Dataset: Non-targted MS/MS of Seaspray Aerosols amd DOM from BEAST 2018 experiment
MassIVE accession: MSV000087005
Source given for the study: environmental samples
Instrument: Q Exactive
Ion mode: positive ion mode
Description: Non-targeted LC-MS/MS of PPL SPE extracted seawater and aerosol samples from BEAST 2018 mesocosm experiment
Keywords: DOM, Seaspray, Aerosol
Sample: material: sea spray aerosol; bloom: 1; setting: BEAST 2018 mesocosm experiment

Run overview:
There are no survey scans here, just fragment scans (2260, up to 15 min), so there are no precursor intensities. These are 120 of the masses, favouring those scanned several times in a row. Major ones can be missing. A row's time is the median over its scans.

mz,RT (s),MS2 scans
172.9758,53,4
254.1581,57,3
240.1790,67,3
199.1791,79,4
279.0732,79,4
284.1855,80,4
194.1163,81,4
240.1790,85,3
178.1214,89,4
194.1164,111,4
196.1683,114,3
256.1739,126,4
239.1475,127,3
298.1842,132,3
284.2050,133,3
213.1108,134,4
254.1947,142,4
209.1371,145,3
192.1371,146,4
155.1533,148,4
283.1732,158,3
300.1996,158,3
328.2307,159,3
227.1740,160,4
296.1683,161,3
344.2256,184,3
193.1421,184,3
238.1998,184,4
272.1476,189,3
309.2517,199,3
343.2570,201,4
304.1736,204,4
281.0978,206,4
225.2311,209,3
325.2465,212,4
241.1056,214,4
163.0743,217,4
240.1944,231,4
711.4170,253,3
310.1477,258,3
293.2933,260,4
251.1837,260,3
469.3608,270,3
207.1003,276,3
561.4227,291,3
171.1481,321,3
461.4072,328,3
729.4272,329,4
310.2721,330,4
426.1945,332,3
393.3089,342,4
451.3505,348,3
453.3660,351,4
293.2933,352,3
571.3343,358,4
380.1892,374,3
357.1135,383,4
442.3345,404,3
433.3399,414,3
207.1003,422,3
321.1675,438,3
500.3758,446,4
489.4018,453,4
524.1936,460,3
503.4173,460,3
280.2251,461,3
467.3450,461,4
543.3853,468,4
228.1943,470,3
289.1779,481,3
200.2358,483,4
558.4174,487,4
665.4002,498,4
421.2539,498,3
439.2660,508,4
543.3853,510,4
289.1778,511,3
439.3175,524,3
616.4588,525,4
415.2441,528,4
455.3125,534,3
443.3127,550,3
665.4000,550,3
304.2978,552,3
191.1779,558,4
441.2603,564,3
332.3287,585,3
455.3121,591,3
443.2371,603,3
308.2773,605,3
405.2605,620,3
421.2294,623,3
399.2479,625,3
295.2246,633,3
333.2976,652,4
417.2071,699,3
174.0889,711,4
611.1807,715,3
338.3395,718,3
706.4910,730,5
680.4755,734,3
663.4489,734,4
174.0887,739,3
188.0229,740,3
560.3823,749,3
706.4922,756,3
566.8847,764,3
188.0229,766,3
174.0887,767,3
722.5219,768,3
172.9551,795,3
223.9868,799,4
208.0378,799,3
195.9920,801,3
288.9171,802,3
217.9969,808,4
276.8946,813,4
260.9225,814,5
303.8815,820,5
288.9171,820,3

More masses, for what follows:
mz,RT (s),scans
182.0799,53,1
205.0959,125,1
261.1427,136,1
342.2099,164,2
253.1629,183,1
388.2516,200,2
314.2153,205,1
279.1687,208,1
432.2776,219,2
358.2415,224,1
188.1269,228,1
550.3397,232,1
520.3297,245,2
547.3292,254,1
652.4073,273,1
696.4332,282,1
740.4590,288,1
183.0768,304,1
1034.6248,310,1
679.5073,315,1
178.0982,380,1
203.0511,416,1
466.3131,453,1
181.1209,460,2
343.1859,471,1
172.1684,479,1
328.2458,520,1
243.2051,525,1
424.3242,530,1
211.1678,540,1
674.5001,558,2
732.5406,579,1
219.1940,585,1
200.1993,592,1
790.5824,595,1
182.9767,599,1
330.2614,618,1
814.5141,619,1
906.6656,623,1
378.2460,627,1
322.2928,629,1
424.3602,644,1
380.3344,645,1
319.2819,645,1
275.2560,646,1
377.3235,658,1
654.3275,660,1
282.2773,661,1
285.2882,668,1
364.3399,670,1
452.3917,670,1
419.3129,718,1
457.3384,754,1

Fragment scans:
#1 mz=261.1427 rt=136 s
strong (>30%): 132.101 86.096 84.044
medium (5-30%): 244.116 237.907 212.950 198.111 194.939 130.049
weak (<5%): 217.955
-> Neutral formula C11H20N2O5 ([M+H]+); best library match gamma-Glutamylleucine, SMILES CC(C)CC(NC(=O)CCC(N)C(=O)O)C(=O)O. No standard was run, so an isomer is possible.
Peak formulas, by exact mass:
  84.044 C4H6NO+
  86.096 C5H12N+
  130.049 C5H8NO3+
  132.101 C6H14NO2+
  198.111 C10H16NO3+ (CH5NO2 lost)
  244.116 C11H18NO5+ (NH3 lost)

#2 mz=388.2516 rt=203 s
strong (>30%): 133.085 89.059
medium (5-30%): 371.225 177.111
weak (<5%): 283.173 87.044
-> Best structure, with high confidence: Octaethylene glycol, OCCOCCOCCOCCOCCOCCOCCOCCO (C16H34O9, [M+NH4]+). (p = 0.92). Likely class: Organooxygen compounds.
Structure candidates for C16H34O9 [M+NH4]+, most likely first:
  Octaethylene glycol, OCCOCCOCCOCCOCCOCCOCCOCCO (92%)
  something else (8%)
Peak formulas, by exact mass:
  89.059 C4H9O2+
  133.085 C6H13O3+
  177.111 C8H17O4+
  371.225 C16H35O9+ (NH3 lost)

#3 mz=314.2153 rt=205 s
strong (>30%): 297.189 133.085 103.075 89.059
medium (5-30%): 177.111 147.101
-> Likely hexaethylene glycol monomethyl ether, COCCOCCOCCOCCOCCOCCO (C13H28O7, [M+NH4]+). (p = 0.80).
Structure candidates for C13H28O7 [M+NH4]+, most likely first:
  hexaethylene glycol monomethyl ether, COCCOCCOCCOCCOCCOCCO (80%)
  something else (20%)
Peak formulas, by exact mass:
  89.059 C4H9O2+
  103.075 C5H11O2+
  133.085 C6H13O3+
  147.101 C7H15O3+
  297.189 C13H29O7+ (NH3 lost)

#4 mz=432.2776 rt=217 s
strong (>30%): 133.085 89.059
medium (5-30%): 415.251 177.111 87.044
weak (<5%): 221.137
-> Likely Nonaethylene glycol, OCCOCCOCCOCCOCCOCCOCCOCCOCCO (C18H38O10, [M+NH4]+). (p = 0.88). Likely class: Organooxygen compounds.
Structure candidates for C18H38O10 [M+NH4]+, most likely first:
  Nonaethylene glycol, OCCOCCOCCOCCOCCOCCOCCOCCOCCO (88%)
  something else (12%)
Peak formulas, by exact mass:
  87.044 C4H7O2+
  89.059 C4H9O2+
  133.085 C6H13O3+
  177.111 C8H17O4+
  415.251 C18H39O10+ (NH3 lost)

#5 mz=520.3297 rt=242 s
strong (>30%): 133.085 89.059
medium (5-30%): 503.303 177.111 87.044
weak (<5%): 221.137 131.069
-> [M+NH4]+, C22H46O12, OCCOCCOCCOCCOCCOCCOCCOCCOCCOCCOCCO, undecaethylene glycol [level 2]. Compound class: Organic oxygen compounds > Organooxygen compounds.
Peak formulas, by exact mass:
  87.044 C4H7O2+
  89.059 C4H9O2+
  131.069 C6H11O3+
  133.085 C6H13O3+
  177.111 C8H17O4+
  221.137 C10H21O5+
  503.303 C22H47O12+ (NH3 lost)

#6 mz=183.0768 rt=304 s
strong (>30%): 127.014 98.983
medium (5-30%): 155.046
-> Best structure, with high confidence: Triethyl phosphate, CCOP(=O)(OCC)OCC (C6H15O4P, [M+H]+). (p = 0.98). Likely class: Organic phosphoric acids and derivatives.
Structure candidates for C6H15O4P [M+H]+, most likely first:
  Triethyl phosphate, CCOP(=O)(OCC)OCC (98%)
  something else (2%)
Peak formulas, by exact mass:
  98.983 H4O4P+ (C6H12 lost)
  127.014 C2H8O4P+ (C4H8 lost)
  155.046 C4H12O4P+ (C2H4 lost)

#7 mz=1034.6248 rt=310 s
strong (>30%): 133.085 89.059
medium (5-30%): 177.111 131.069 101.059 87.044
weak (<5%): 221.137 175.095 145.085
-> Tentatively OCCOCCOCCOCCOCCOCCOCCOCC(COCCOCCOCCOCCOCCOCCOCCO)OCCOCCOCCOCCOCCOCCOCCO (C45H92O24, [M+NH4]+). (p = 0.50).
Structure candidates for C45H92O24 [M+NH4]+, most likely first:
  OCCOCCOCCOCCOCCOCCOCCOCC(COCCOCCOCCOCCOCCOCCOCCO)OCCOCCOCCOCCOCCOCCOCCO (50%)
  something else (50%)
Peak formulas, by exact mass:
  87.044 C4H7O2+
  89.059 C4H9O2+
  101.059 C5H9O2+
  131.069 C6H11O3+
  133.085 C6H13O3+
  177.111 C8H17O4+

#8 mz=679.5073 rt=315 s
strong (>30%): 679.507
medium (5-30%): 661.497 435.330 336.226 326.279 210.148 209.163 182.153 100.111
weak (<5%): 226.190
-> [M+H]+ of C36H66N6O6; a weak lead is O=C1CCCCC(=O)NCCCCCCNC(=O)CCCCC(=O)NCCCCCCNC(=O)CCCCC(=O)NCCCCCCN1 or something close to it. (p = 0.51). Likely class: Lactams.
Structure candidates for C36H66N6O6 [M+H]+, most likely first:
  O=C1CCCCC(=O)NCCCCCCNC(=O)CCCCC(=O)NCCCCCCNC(=O)CCCCC(=O)NCCCCCCN1 (35%)
  something else (65%)
Peak formulas, by exact mass:
  100.111 C6H14N+
  182.153 C11H20NO+
  209.163 C12H21N2O+
  210.148 C12H20NO2+
  226.190 C12H24N3O+
  326.279 C18H36N3O2+
  336.226 C18H30N3O3+
  435.330 C24H43N4O3+
  661.497 C36H65N6O5+ (H2O lost)
  679.507 C36H67N6O6+ precursor

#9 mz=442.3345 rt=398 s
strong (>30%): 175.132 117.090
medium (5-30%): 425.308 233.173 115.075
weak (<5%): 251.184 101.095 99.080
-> Likely PPG (7), CC(O)COC(C)COC(C)COC(C)COC(C)COC(C)COC(C)CO (C21H44O8, [M+NH4]+). (p = 0.76).
Structure candidates for C21H44O8 [M+NH4]+, most likely first:
  PPG (7), CC(O)COC(C)COC(C)COC(C)COC(C)COC(C)COC(C)CO (76%)
  CC(O)COCC(C)OCC(C)OCC(C)OCC(C)OCC(C)OCC(C)O (4%)
  something else (20%)
Peak formulas, by exact mass:
  99.080 C6H11O+
  115.075 C6H11O2+
  117.090 C6H13O2+
  175.132 C9H19O3+
  233.173 C12H25O4+
  251.184 C12H27O5+
  425.308 C21H45O8+ (NH3 lost)

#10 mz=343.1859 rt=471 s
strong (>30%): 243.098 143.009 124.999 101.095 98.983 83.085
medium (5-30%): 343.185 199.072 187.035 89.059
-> [M+H]+ of C14H31O7P; a weak lead is bis(2-butoxyethyl) 2-hydroxyethyl phosphate, CCCCOCCOP(=O)(OCCO)OCCOCCCC or something close to it. (p = 0.52). Likely class: Organic phosphoric acids and derivatives.
Structure candidates for C14H31O7P [M+H]+, most likely first:
  bis(2-butoxyethyl) 2-hydroxyethyl phosphate, CCCCOCCOP(=O)(OCCO)OCCOCCCC (48%)
  CCCCOCCOCCOP(=O)(O)OCCOCCCC (in silico) (5%)
  something else (47%)
Peak formulas, by exact mass:
  83.085 C6H11+
  89.059 C4H9O2+
  98.983 H4O4P+
  101.095 C6H13O+
  124.999 C2H6O4P+
  143.009 C2H8O5P+
  187.035 C4H12O6P+
  199.072 C6H16O5P+
  243.098 C8H20O6P+
  343.185 C14H32O7P+ precursor

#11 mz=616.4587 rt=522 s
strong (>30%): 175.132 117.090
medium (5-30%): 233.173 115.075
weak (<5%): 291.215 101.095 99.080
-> [M+NH4]+ of C30H62O11: PPG (10), CC(O)COC(C)COC(C)COC(C)COC(C)COC(C)COC(C)COC(C)COC(C)COC(C)CO, or an isomer much like it. (p = 0.95). Likely class: Organooxygen compounds.
Structure candidates for C30H62O11 [M+NH4]+, most likely first:
  PPG (10), CC(O)COC(C)COC(C)COC(C)COC(C)COC(C)COC(C)COC(C)COC(C)COC(C)CO (48%)
  CC(O)COC(C)COC(C)COC(C)COC(C)COCC(C)OCC(C)OCC(C)OCC(C)OCC(C)O (10%)
  something else (42%)
Peak formulas, by exact mass:
  99.080 C6H11O+
  115.075 C6H11O2+
  117.090 C6H13O2+
  175.132 C9H19O3+
  233.173 C12H25O4+

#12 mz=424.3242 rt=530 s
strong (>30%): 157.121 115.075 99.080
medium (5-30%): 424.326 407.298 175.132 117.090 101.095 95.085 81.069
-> [M+NH4]+ of C21H42O7; a weak lead is C=CCOCC(C)OCC(C)OCC(C)OCC(C)OCC(C)OCC(C)O or something close to it. (p = 0.50). Likely class: Organooxygen compounds.
Structure candidates for C21H42O7 [M+NH4]+, most likely first:
  C=CCOCC(C)OCC(C)OCC(C)OCC(C)OCC(C)OCC(C)O (41%)
  something else (59%)
Peak formulas, by exact mass:
  81.069 C6H9+
  95.085 C7H11+
  99.080 C6H11O+
  101.095 C6H13O+
  115.075 C6H11O2+
  117.090 C6H13O2+
  157.121 C9H17O2+
  175.132 C9H19O3+
  407.298 C21H43O7+ (NH3 lost)
  424.326 C21H46NO7+ precursor

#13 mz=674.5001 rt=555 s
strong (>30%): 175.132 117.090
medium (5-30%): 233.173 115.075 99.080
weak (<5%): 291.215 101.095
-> Likely PPG (11), CC(O)COC(C)COC(C)COC(C)COC(C)COC(C)COC(C)COC(C)COC(C)COC(C)COC(C)CO (C33H68O12, [M+NH4]+). (p = 0.71). Likely class: Organooxygen compounds.
Structure candidates for C33H68O12 [M+NH4]+, most likely first:
  PPG (11), CC(O)COC(C)COC(C)COC(C)COC(C)COC(C)COC(C)COC(C)COC(C)COC(C)COC(C)CO (71%)
  something else (29%)
Peak formulas, by exact mass:
  99.080 C6H11O+
  101.095 C6H13O+
  115.075 C6H11O2+
  117.090 C6H13O2+
  175.132 C9H19O3+
  233.173 C12H25O4+

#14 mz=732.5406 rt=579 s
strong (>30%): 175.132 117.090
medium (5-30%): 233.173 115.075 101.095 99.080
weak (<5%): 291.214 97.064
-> Likely PPG (12), CC(O)COC(C)COC(C)COC(C)COC(C)COC(C)COC(C)COC(C)COC(C)COC(C)COC(C)COC(C)CO (C36H74O13, [M+NH4]+). (p = 0.89). Likely class: Organooxygen compounds.
Structure candidates for C36H74O13 [M+NH4]+, most likely first:
  PPG (12), CC(O)COC(C)COC(C)COC(C)COC(C)COC(C)COC(C)COC(C)COC(C)COC(C)COC(C)COC(C)CO (89%)
  something else (11%)
Peak formulas, by exact mass:
  99.080 C6H11O+
  101.095 C6H13O+
  115.075 C6H11O2+
  117.090 C6H13O2+
  175.132 C9H19O3+
  233.173 C12H25O4+

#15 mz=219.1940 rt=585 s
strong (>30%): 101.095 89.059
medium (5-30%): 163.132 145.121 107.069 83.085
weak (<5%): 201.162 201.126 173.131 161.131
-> [M+H]+ of C12H26O3; a weak lead is 1-[2-(2-butoxyethoxy)ethoxy]butane, CCCCOCCOCCOCCCC or something close to it. (p = 0.51). Likely class: Organooxygen compounds.
Peak formulas, by exact mass:
  83.085 C6H11+
  101.095 C6H13O+
  107.069 C4H11O3+
  145.121 C8H17O2+ (C4H10O lost)
  163.132 C8H19O3+ (C4H8 lost)

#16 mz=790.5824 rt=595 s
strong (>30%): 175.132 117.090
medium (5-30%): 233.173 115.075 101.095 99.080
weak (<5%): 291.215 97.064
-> Likely CC(O)COC(C)COC(C)COC(C)COC(C)COC(C)COC(C)COC(C)COC(C)COC(C)COC(C)COC(C)COC(C)CO (C39H80O14, [M+NH4]+). (p = 0.76).
Structure candidates for C39H80O14 [M+NH4]+, most likely first:
  CC(O)COC(C)COC(C)COC(C)COC(C)COC(C)COC(C)COC(C)COC(C)COC(C)COC(C)COC(C)COC(C)CO (76%)
  something else (24%)
Peak formulas, by exact mass:
  99.080 C6H11O+
  101.095 C6H13O+
  115.075 C6H11O2+
  117.090 C6H13O2+
  175.132 C9H19O3+
  233.173 C12H25O4+

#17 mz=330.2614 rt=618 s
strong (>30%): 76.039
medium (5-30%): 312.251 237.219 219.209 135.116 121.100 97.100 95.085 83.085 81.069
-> Putatively 3-hydroxyhexadecanoyl glycine (C18H35NO4, [M+H]+): CCCCCCCCCCCCCC(O)CC(=O)NCC(=O)O Chain isomers are possible. Compound class: Carboxylic acids and derivatives.
Peak formulas, by exact mass:
  76.039 C2H6NO2+
  81.069 C6H9+
  83.085 C6H11+
  95.085 C7H11+
  97.100 C7H13+
  121.100 C9H13+
  135.116 C10H15+
  219.209 C16H27+
  237.219 C16H29O+ (C2H7NO3 lost)
  312.251 C18H34NO3+ (H2O lost)

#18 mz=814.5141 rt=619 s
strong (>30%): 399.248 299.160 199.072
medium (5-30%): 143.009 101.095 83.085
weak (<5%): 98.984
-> Likely Tri(butoxyethyl)phosphate, CCCCOCCOP(=O)(OCCOCCCC)OCCOCCCC (C18H39O7P, [2M+NH4]+). (p = 0.82). Likely class: Organic phosphoric acids and derivatives. This ion alone may not settle the call.
Peak formulas, by exact mass:
  83.085 C6H11+
  101.095 C6H13O+
  143.009 C2H8O5P+
  199.072 C6H16O5P+
  299.160 C12H28O6P+
  399.248 C18H40O7P+

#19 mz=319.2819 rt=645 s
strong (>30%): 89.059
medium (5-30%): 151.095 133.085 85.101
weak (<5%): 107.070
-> C18H38O4, [M+H]+: Triethylene Glycol Monododecyl Ether or an isomer (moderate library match). CCCCCCCCCCCCOCCOCCOCCO Chain isomers are possible.
Peak formulas, by exact mass:
  85.101 C6H13+
  107.070 C4H11O3+
  151.095 C6H15O4+

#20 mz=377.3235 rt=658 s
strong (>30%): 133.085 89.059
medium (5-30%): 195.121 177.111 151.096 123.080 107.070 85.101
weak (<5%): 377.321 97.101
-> [M+H]+ of C21H44O5; a weak lead is 2-[2-[2-(2-tridecoxyethoxy)ethoxy]ethoxy]ethanol, CCCCCCCCCCCCCOCCOCCOCCOCCO or something close to it. (p = 0.62).
Peak formulas, by exact mass:
  85.101 C6H13+
  107.070 C4H11O3+
  123.080 C8H11O+
  151.096 C6H15O4+
  195.121 C8H19O5+
  377.321 C21H45O5+ precursor

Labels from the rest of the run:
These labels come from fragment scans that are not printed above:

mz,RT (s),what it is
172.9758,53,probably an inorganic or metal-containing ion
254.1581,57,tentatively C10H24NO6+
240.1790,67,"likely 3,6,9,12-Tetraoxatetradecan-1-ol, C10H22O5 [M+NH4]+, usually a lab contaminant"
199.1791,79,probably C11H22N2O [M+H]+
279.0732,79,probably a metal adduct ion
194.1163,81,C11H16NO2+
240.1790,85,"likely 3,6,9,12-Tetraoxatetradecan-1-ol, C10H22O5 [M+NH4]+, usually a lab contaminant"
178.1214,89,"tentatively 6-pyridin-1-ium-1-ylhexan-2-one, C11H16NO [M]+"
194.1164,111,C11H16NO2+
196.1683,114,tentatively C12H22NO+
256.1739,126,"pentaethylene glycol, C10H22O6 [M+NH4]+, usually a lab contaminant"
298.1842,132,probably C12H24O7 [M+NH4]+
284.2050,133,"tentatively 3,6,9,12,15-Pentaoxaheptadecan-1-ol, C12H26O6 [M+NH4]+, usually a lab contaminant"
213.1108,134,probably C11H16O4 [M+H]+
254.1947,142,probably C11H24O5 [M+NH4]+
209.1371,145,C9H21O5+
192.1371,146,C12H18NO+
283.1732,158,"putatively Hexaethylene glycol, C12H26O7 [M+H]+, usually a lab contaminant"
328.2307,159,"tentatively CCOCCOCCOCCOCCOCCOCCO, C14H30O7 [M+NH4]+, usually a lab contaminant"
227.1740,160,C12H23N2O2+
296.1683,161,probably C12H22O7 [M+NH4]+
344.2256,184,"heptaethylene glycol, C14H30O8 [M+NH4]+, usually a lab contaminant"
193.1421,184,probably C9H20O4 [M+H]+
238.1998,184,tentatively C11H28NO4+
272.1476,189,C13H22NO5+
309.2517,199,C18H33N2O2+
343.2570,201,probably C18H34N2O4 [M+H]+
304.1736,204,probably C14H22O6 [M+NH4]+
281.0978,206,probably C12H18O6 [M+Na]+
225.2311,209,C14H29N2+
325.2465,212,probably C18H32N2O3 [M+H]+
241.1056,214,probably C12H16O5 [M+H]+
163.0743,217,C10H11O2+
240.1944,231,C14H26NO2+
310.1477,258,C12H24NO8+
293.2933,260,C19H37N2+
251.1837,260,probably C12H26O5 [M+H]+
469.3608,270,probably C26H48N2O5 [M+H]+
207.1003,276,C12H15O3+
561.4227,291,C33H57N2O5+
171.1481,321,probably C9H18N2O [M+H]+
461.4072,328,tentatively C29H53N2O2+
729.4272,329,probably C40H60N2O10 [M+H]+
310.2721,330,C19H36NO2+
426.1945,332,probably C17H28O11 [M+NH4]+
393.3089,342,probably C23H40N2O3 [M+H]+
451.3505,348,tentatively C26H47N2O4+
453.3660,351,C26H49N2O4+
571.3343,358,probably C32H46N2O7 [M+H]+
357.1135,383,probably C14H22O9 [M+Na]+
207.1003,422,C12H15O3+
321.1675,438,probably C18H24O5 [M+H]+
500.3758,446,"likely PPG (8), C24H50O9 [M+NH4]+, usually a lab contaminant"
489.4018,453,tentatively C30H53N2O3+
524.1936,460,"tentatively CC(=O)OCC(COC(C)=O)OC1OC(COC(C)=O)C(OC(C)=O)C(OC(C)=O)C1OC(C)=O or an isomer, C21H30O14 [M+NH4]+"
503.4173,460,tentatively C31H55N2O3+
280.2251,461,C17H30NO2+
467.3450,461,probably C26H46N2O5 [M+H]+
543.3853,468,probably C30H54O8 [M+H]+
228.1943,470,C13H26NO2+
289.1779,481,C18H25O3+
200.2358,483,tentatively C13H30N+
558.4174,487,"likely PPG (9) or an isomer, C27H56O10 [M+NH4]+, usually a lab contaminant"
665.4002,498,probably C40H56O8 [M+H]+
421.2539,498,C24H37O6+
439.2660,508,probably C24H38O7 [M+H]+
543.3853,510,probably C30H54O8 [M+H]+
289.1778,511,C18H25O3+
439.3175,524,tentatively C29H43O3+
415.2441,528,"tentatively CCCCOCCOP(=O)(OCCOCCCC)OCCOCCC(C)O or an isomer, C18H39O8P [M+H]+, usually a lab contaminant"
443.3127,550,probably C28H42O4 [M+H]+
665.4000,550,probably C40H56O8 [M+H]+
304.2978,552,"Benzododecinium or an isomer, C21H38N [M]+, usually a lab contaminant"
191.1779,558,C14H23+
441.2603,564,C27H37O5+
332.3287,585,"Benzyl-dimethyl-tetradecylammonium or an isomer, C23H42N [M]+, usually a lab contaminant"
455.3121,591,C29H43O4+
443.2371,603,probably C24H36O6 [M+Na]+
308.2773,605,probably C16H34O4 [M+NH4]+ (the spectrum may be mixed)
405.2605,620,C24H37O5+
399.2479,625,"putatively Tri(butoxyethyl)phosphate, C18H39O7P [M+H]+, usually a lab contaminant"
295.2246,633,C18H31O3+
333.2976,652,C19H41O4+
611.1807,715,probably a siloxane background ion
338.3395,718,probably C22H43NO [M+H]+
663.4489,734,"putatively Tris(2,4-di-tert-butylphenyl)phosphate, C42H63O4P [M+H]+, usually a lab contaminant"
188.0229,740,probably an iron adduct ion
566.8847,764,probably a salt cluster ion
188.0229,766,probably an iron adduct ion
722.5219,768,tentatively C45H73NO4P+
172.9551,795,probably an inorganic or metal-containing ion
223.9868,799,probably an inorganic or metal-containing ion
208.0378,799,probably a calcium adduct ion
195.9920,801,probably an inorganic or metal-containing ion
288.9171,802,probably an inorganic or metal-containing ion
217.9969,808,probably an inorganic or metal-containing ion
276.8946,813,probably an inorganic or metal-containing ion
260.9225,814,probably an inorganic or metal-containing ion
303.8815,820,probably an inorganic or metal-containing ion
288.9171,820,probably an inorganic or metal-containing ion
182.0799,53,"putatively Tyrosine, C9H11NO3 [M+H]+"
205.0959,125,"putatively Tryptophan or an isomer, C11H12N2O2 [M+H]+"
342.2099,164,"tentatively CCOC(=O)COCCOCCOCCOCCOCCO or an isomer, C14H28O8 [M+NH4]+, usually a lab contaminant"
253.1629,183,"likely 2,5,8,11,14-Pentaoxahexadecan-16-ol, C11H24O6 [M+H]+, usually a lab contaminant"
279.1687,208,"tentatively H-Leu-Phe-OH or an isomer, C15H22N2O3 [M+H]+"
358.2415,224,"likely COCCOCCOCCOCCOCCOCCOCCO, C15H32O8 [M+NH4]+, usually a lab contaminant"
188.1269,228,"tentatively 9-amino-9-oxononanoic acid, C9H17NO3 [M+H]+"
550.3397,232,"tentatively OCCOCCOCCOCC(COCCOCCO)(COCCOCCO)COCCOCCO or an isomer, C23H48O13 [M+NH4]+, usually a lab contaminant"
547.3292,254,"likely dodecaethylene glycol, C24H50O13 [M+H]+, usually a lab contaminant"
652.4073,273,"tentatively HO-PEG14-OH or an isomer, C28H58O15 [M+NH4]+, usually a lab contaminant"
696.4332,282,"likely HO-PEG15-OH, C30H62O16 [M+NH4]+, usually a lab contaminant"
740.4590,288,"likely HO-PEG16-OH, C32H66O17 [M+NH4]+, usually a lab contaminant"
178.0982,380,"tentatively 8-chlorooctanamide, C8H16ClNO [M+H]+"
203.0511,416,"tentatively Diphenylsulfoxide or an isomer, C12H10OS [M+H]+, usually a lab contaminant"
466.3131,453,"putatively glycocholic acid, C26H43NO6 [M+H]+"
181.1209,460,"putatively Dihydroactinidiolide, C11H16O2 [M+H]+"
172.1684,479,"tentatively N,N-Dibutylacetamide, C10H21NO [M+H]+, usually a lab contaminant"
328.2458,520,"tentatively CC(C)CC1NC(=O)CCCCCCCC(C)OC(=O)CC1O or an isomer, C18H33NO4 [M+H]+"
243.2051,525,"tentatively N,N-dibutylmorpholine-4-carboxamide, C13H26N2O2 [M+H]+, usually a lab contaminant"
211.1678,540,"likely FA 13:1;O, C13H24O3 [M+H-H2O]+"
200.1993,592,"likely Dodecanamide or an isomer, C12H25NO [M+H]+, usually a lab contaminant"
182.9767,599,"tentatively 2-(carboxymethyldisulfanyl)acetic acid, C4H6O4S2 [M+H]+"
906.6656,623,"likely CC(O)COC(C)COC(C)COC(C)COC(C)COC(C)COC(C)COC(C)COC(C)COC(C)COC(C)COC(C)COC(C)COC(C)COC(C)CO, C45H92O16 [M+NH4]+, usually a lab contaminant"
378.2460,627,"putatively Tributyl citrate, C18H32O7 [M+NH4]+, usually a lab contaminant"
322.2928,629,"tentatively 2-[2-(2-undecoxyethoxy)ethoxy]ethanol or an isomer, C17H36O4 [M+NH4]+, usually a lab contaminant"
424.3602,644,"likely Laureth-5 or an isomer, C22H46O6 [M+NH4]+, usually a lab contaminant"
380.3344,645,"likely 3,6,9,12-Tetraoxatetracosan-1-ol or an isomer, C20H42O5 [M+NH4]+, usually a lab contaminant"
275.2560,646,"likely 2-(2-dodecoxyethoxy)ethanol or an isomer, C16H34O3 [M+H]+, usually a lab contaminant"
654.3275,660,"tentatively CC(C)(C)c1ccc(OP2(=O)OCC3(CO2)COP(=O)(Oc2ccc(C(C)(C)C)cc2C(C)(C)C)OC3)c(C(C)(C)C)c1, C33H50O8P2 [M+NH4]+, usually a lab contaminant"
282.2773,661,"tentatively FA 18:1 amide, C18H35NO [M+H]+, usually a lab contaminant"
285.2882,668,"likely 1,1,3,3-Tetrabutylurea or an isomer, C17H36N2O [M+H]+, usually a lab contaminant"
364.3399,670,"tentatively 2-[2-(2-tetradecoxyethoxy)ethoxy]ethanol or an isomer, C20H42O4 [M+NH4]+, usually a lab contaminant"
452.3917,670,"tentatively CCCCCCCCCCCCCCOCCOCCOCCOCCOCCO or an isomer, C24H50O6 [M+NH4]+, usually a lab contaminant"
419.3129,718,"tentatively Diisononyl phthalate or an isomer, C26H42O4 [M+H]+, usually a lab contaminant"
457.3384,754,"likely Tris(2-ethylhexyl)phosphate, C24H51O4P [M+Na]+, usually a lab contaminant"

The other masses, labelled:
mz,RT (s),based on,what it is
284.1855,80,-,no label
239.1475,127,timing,"probably [M+H]+ of the molecule that gives 256.1739 (pentaethylene glycol), usually a lab contaminant"
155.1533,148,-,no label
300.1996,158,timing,"probably [M+NH4]+ of the molecule that gives 283.1732 (putatively Hexaethylene glycol), usually a lab contaminant"
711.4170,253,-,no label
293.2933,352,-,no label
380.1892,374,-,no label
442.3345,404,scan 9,"likely PPG (7), C21H44O8 [M+NH4]+, usually a lab contaminant"
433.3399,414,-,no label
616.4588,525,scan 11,"PPG (10) or an isomer, C30H62O11 [M+NH4]+, usually a lab contaminant"
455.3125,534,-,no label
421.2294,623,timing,"probably [M+Na]+ of the molecule that gives 399.2479 (putatively Tri(butoxyethyl)phosphate), usually a lab contaminant"
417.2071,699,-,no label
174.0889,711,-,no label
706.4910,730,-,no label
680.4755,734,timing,"probably [M+NH4]+ of the molecule that gives 663.4489 (putatively Tris(2,4-di-tert-butylphenyl)phosphate), usually a lab contaminant"
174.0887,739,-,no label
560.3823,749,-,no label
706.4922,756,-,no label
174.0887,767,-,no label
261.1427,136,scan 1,"putatively gamma-Glutamylleucine or an isomer, C11H20N2O5 [M+H]+"
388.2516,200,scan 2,"Octaethylene glycol, C16H34O9 [M+NH4]+, usually a lab contaminant"
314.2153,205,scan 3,"likely hexaethylene glycol monomethyl ether, C13H28O7 [M+NH4]+, usually a lab contaminant"
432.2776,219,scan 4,"likely Nonaethylene glycol, C18H38O10 [M+NH4]+, usually a lab contaminant"
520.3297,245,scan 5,"putatively undecaethylene glycol, C22H46O12 [M+NH4]+, usually a lab contaminant"
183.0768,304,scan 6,"Triethyl phosphate, C6H15O4P [M+H]+, usually a lab contaminant"
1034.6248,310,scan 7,"tentatively OCCOCCOCCOCCOCCOCCOCCOCC(COCCOCCOCCOCCOCCOCCOCCO)OCCOCCOCCOCCOCCOCCOCCO, C45H92O24 [M+NH4]+, usually a lab contaminant"
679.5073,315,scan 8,"tentatively O=C1CCCCC(=O)NCCCCCCNC(=O)CCCCC(=O)NCCCCCCNC(=O)CCCCC(=O)NCCCCCCN1 or an isomer, C36H66N6O6 [M+H]+, usually a lab contaminant"
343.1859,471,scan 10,"tentatively bis(2-butoxyethyl) 2-hydroxyethyl phosphate or an isomer, C14H31O7P [M+H]+, usually a lab contaminant"
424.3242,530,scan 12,"tentatively C=CCOCC(C)OCC(C)OCC(C)OCC(C)OCC(C)OCC(C)O or an isomer, C21H42O7 [M+NH4]+, usually a lab contaminant"
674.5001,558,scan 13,"likely PPG (11), C33H68O12 [M+NH4]+, usually a lab contaminant"
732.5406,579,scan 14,"likely PPG (12), C36H74O13 [M+NH4]+, usually a lab contaminant"
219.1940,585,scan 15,"tentatively 1-[2-(2-butoxyethoxy)ethoxy]butane or an isomer, C12H26O3 [M+H]+, usually a lab contaminant"
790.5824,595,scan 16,"likely CC(O)COC(C)COC(C)COC(C)COC(C)COC(C)COC(C)COC(C)COC(C)COC(C)COC(C)COC(C)COC(C)CO, C39H80O14 [M+NH4]+, usually a lab contaminant"
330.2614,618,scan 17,"putatively 3-hydroxyhexadecanoyl glycine or an isomer, C18H35NO4 [M+H]+"
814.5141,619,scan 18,"likely Tri(butoxyethyl)phosphate, C18H39O7P [2M+NH4]+, usually a lab contaminant"
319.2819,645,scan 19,"tentatively Triethylene Glycol Monododecyl Ether or an isomer, C18H38O4 [M+H]+, usually a lab contaminant"
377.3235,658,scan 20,"tentatively 2-[2-[2-(2-tridecoxyethoxy)ethoxy]ethoxy]ethanol or an isomer, C21H44O5 [M+H]+, usually a lab contaminant"

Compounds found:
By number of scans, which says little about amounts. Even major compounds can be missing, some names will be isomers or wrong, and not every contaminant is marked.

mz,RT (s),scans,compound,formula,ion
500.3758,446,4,"likely PPG (8), usually a lab contaminant",C24H50O9,[M+NH4]+
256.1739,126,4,"pentaethylene glycol, usually a lab contaminant",C10H22O6,[M+NH4]+
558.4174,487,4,"likely PPG (9) or an isomer, usually a lab contaminant",C27H56O10,[M+NH4]+
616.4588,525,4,"PPG (10) or an isomer, usually a lab contaminant",C30H62O11,[M+NH4]+
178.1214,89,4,tentatively 6-pyridin-1-ium-1-ylhexan-2-one,C11H16NO,[M]+
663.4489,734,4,"putatively Tris(2,4-di-tert-butylphenyl)phosphate, usually a lab contaminant",C42H63O4P,[M+H]+
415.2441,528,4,"tentatively CCCCOCCOP(=O)(OCCOCCCC)OCCOCCC(C)O or an isomer, usually a lab contaminant",C18H39O8P,[M+H]+
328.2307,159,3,"tentatively CCOCCOCCOCCOCCOCCOCCO, usually a lab contaminant",C14H30O7,[M+NH4]+
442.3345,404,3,"likely PPG (7), usually a lab contaminant",C21H44O8,[M+NH4]+
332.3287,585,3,"Benzyl-dimethyl-tetradecylammonium or an isomer, usually a lab contaminant",C23H42N,[M]+
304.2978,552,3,"Benzododecinium or an isomer, usually a lab contaminant",C21H38N,[M]+
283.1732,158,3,"putatively Hexaethylene glycol, usually a lab contaminant",C12H26O7,[M+H]+
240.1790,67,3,"likely 3,6,9,12-Tetraoxatetradecan-1-ol, usually a lab contaminant",C10H22O5,[M+NH4]+
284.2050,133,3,"tentatively 3,6,9,12,15-Pentaoxaheptadecan-1-ol, usually a lab contaminant",C12H26O6,[M+NH4]+
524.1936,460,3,tentatively CC(=O)OCC(COC(C)=O)OC1OC(COC(C)=O)C(OC(C)=O)C(OC(C)=O)C1OC(C)=O or an isomer,C21H30O14,[M+NH4]+
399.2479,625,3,"putatively Tri(butoxyethyl)phosphate, usually a lab contaminant",C18H39O7P,[M+H]+
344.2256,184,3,"heptaethylene glycol, usually a lab contaminant",C14H30O8,[M+NH4]+
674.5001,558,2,"likely PPG (11), usually a lab contaminant",C33H68O12,[M+NH4]+
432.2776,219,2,"likely Nonaethylene glycol, usually a lab contaminant",C18H38O10,[M+NH4]+
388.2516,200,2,"Octaethylene glycol, usually a lab contaminant",C16H34O9,[M+NH4]+
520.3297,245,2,"putatively undecaethylene glycol, usually a lab contaminant",C22H46O12,[M+NH4]+
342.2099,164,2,"tentatively CCOC(=O)COCCOCCOCCOCCOCCO or an isomer, usually a lab contaminant",C14H28O8,[M+NH4]+
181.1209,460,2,putatively Dihydroactinidiolide,C11H16O2,[M+H]+
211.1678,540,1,likely FA 13:1;O,C13H24O3,[M+H-H2O]+
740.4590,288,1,"likely HO-PEG16-OH, usually a lab contaminant",C32H66O17,[M+NH4]+
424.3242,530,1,"tentatively C=CCOCC(C)OCC(C)OCC(C)OCC(C)OCC(C)OCC(C)O or an isomer, usually a lab contaminant",C21H42O7,[M+NH4]+
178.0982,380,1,tentatively 8-chlorooctanamide,C8H16ClNO,[M+H]+
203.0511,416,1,"tentatively Diphenylsulfoxide or an isomer, usually a lab contaminant",C12H10OS,[M+H]+
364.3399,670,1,"tentatively 2-[2-(2-tetradecoxyethoxy)ethoxy]ethanol or an isomer, usually a lab contaminant",C20H42O4,[M+NH4]+
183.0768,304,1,"Triethyl phosphate, usually a lab contaminant",C6H15O4P,[M+H]+
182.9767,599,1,tentatively 2-(carboxymethyldisulfanyl)acetic acid,C4H6O4S2,[M+H]+
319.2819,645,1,"tentatively Triethylene Glycol Monododecyl Ether or an isomer, usually a lab contaminant",C18H38O4,[M+H]+
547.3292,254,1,"likely dodecaethylene glycol, usually a lab contaminant",C24H50O13,[M+H]+
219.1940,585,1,"tentatively 1-[2-(2-butoxyethoxy)ethoxy]butane or an isomer, usually a lab contaminant",C12H26O3,[M+H]+
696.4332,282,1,"likely HO-PEG15-OH, usually a lab contaminant",C30H62O16,[M+NH4]+
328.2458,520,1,tentatively CC(C)CC1NC(=O)CCCCCCCC(C)OC(=O)CC1O or an isomer,C18H33NO4,[M+H]+
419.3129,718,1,"tentatively Diisononyl phthalate or an isomer, usually a lab contaminant",C26H42O4,[M+H]+
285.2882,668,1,"likely 1,1,3,3-Tetrabutylurea or an isomer, usually a lab contaminant",C17H36N2O,[M+H]+
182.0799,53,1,putatively Tyrosine,C9H11NO3,[M+H]+
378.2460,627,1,"putatively Tributyl citrate, usually a lab contaminant",C18H32O7,[M+NH4]+
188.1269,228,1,tentatively 9-amino-9-oxononanoic acid,C9H17NO3,[M+H]+
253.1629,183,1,"likely 2,5,8,11,14-Pentaoxahexadecan-16-ol, usually a lab contaminant",C11H24O6,[M+H]+
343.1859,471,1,"tentatively bis(2-butoxyethyl) 2-hydroxyethyl phosphate or an isomer, usually a lab contaminant",C14H31O7P,[M+H]+
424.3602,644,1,"likely Laureth-5 or an isomer, usually a lab contaminant",C22H46O6,[M+NH4]+
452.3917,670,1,"tentatively CCCCCCCCCCCCCCOCCOCCOCCOCCOCCO or an isomer, usually a lab contaminant",C24H50O6,[M+NH4]+
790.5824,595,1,"likely CC(O)COC(C)COC(C)COC(C)COC(C)COC(C)COC(C)COC(C)COC(C)COC(C)COC(C)COC(C)COC(C)CO, usually a lab contaminant",C39H80O14,[M+NH4]+
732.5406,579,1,"likely PPG (12), usually a lab contaminant",C36H74O13,[M+NH4]+
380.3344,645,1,"likely 3,6,9,12-Tetraoxatetracosan-1-ol or an isomer, usually a lab contaminant",C20H42O5,[M+NH4]+
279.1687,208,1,tentatively H-Leu-Phe-OH or an isomer,C15H22N2O3,[M+H]+
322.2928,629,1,"tentatively 2-[2-(2-undecoxyethoxy)ethoxy]ethanol or an isomer, usually a lab contaminant",C17H36O4,[M+NH4]+
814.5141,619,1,"likely Tri(butoxyethyl)phosphate, usually a lab contaminant",C18H39O7P,[2M+NH4]+
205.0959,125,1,putatively Tryptophan or an isomer,C11H12N2O2,[M+H]+
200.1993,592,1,"likely Dodecanamide or an isomer, usually a lab contaminant",C12H25NO,[M+H]+
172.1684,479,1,"tentatively N,N-Dibutylacetamide, usually a lab contaminant",C10H21NO,[M+H]+
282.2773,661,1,"tentatively FA 18:1 amide, usually a lab contaminant",C18H35NO,[M+H]+
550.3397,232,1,"tentatively OCCOCCOCCOCC(COCCOCCO)(COCCOCCO)COCCOCCO or an isomer, usually a lab contaminant",C23H48O13,[M+NH4]+
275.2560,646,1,"likely 2-(2-dodecoxyethoxy)ethanol or an isomer, usually a lab contaminant",C16H34O3,[M+H]+
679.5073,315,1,"tentatively O=C1CCCCC(=O)NCCCCCCNC(=O)CCCCC(=O)NCCCCCCNC(=O)CCCCC(=O)NCCCCCCN1 or an isomer, usually a lab contaminant",C36H66N6O6,[M+H]+
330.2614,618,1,putatively 3-hydroxyhexadecanoyl glycine or an isomer,C18H35NO4,[M+H]+
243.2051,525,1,"tentatively N,N-dibutylmorpholine-4-carboxamide, usually a lab contaminant",C13H26N2O2,[M+H]+
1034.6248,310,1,"tentatively OCCOCCOCCOCCOCCOCCOCCOCC(COCCOCCOCCOCCOCCOCCOCCO)OCCOCCOCCOCCOCCOCCOCCO, usually a lab contaminant",C45H92O24,[M+NH4]+
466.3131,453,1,putatively glycocholic acid,C26H43NO6,[M+H]+
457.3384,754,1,"likely Tris(2-ethylhexyl)phosphate, usually a lab contaminant",C24H51O4P,[M+Na]+
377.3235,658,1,"tentatively 2-[2-[2-(2-tridecoxyethoxy)ethoxy]ethoxy]ethanol or an isomer, usually a lab contaminant",C21H44O5,[M+H]+
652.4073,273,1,"tentatively HO-PEG14-OH or an isomer, usually a lab contaminant",C28H58O15,[M+NH4]+
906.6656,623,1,"likely CC(O)COC(C)COC(C)COC(C)COC(C)COC(C)COC(C)COC(C)COC(C)COC(C)COC(C)COC(C)COC(C)COC(C)COC(C)CO, usually a lab contaminant",C45H92O16,[M+NH4]+
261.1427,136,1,putatively gamma-Glutamylleucine or an isomer,C11H20N2O5,[M+H]+
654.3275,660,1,"tentatively CC(C)(C)c1ccc(OP2(=O)OCC3(CO2)COP(=O)(Oc2ccc(C(C)(C)C)cc2C(C)(C)C)OC3)c(C(C)(C)C)c1, usually a lab contaminant",C33H50O8P2,[M+NH4]+
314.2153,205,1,"likely hexaethylene glycol monomethyl ether, usually a lab contaminant",C13H28O7,[M+NH4]+
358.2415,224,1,"likely COCCOCCOCCOCCOCCOCCOCCO, usually a lab contaminant",C15H32O8,[M+NH4]+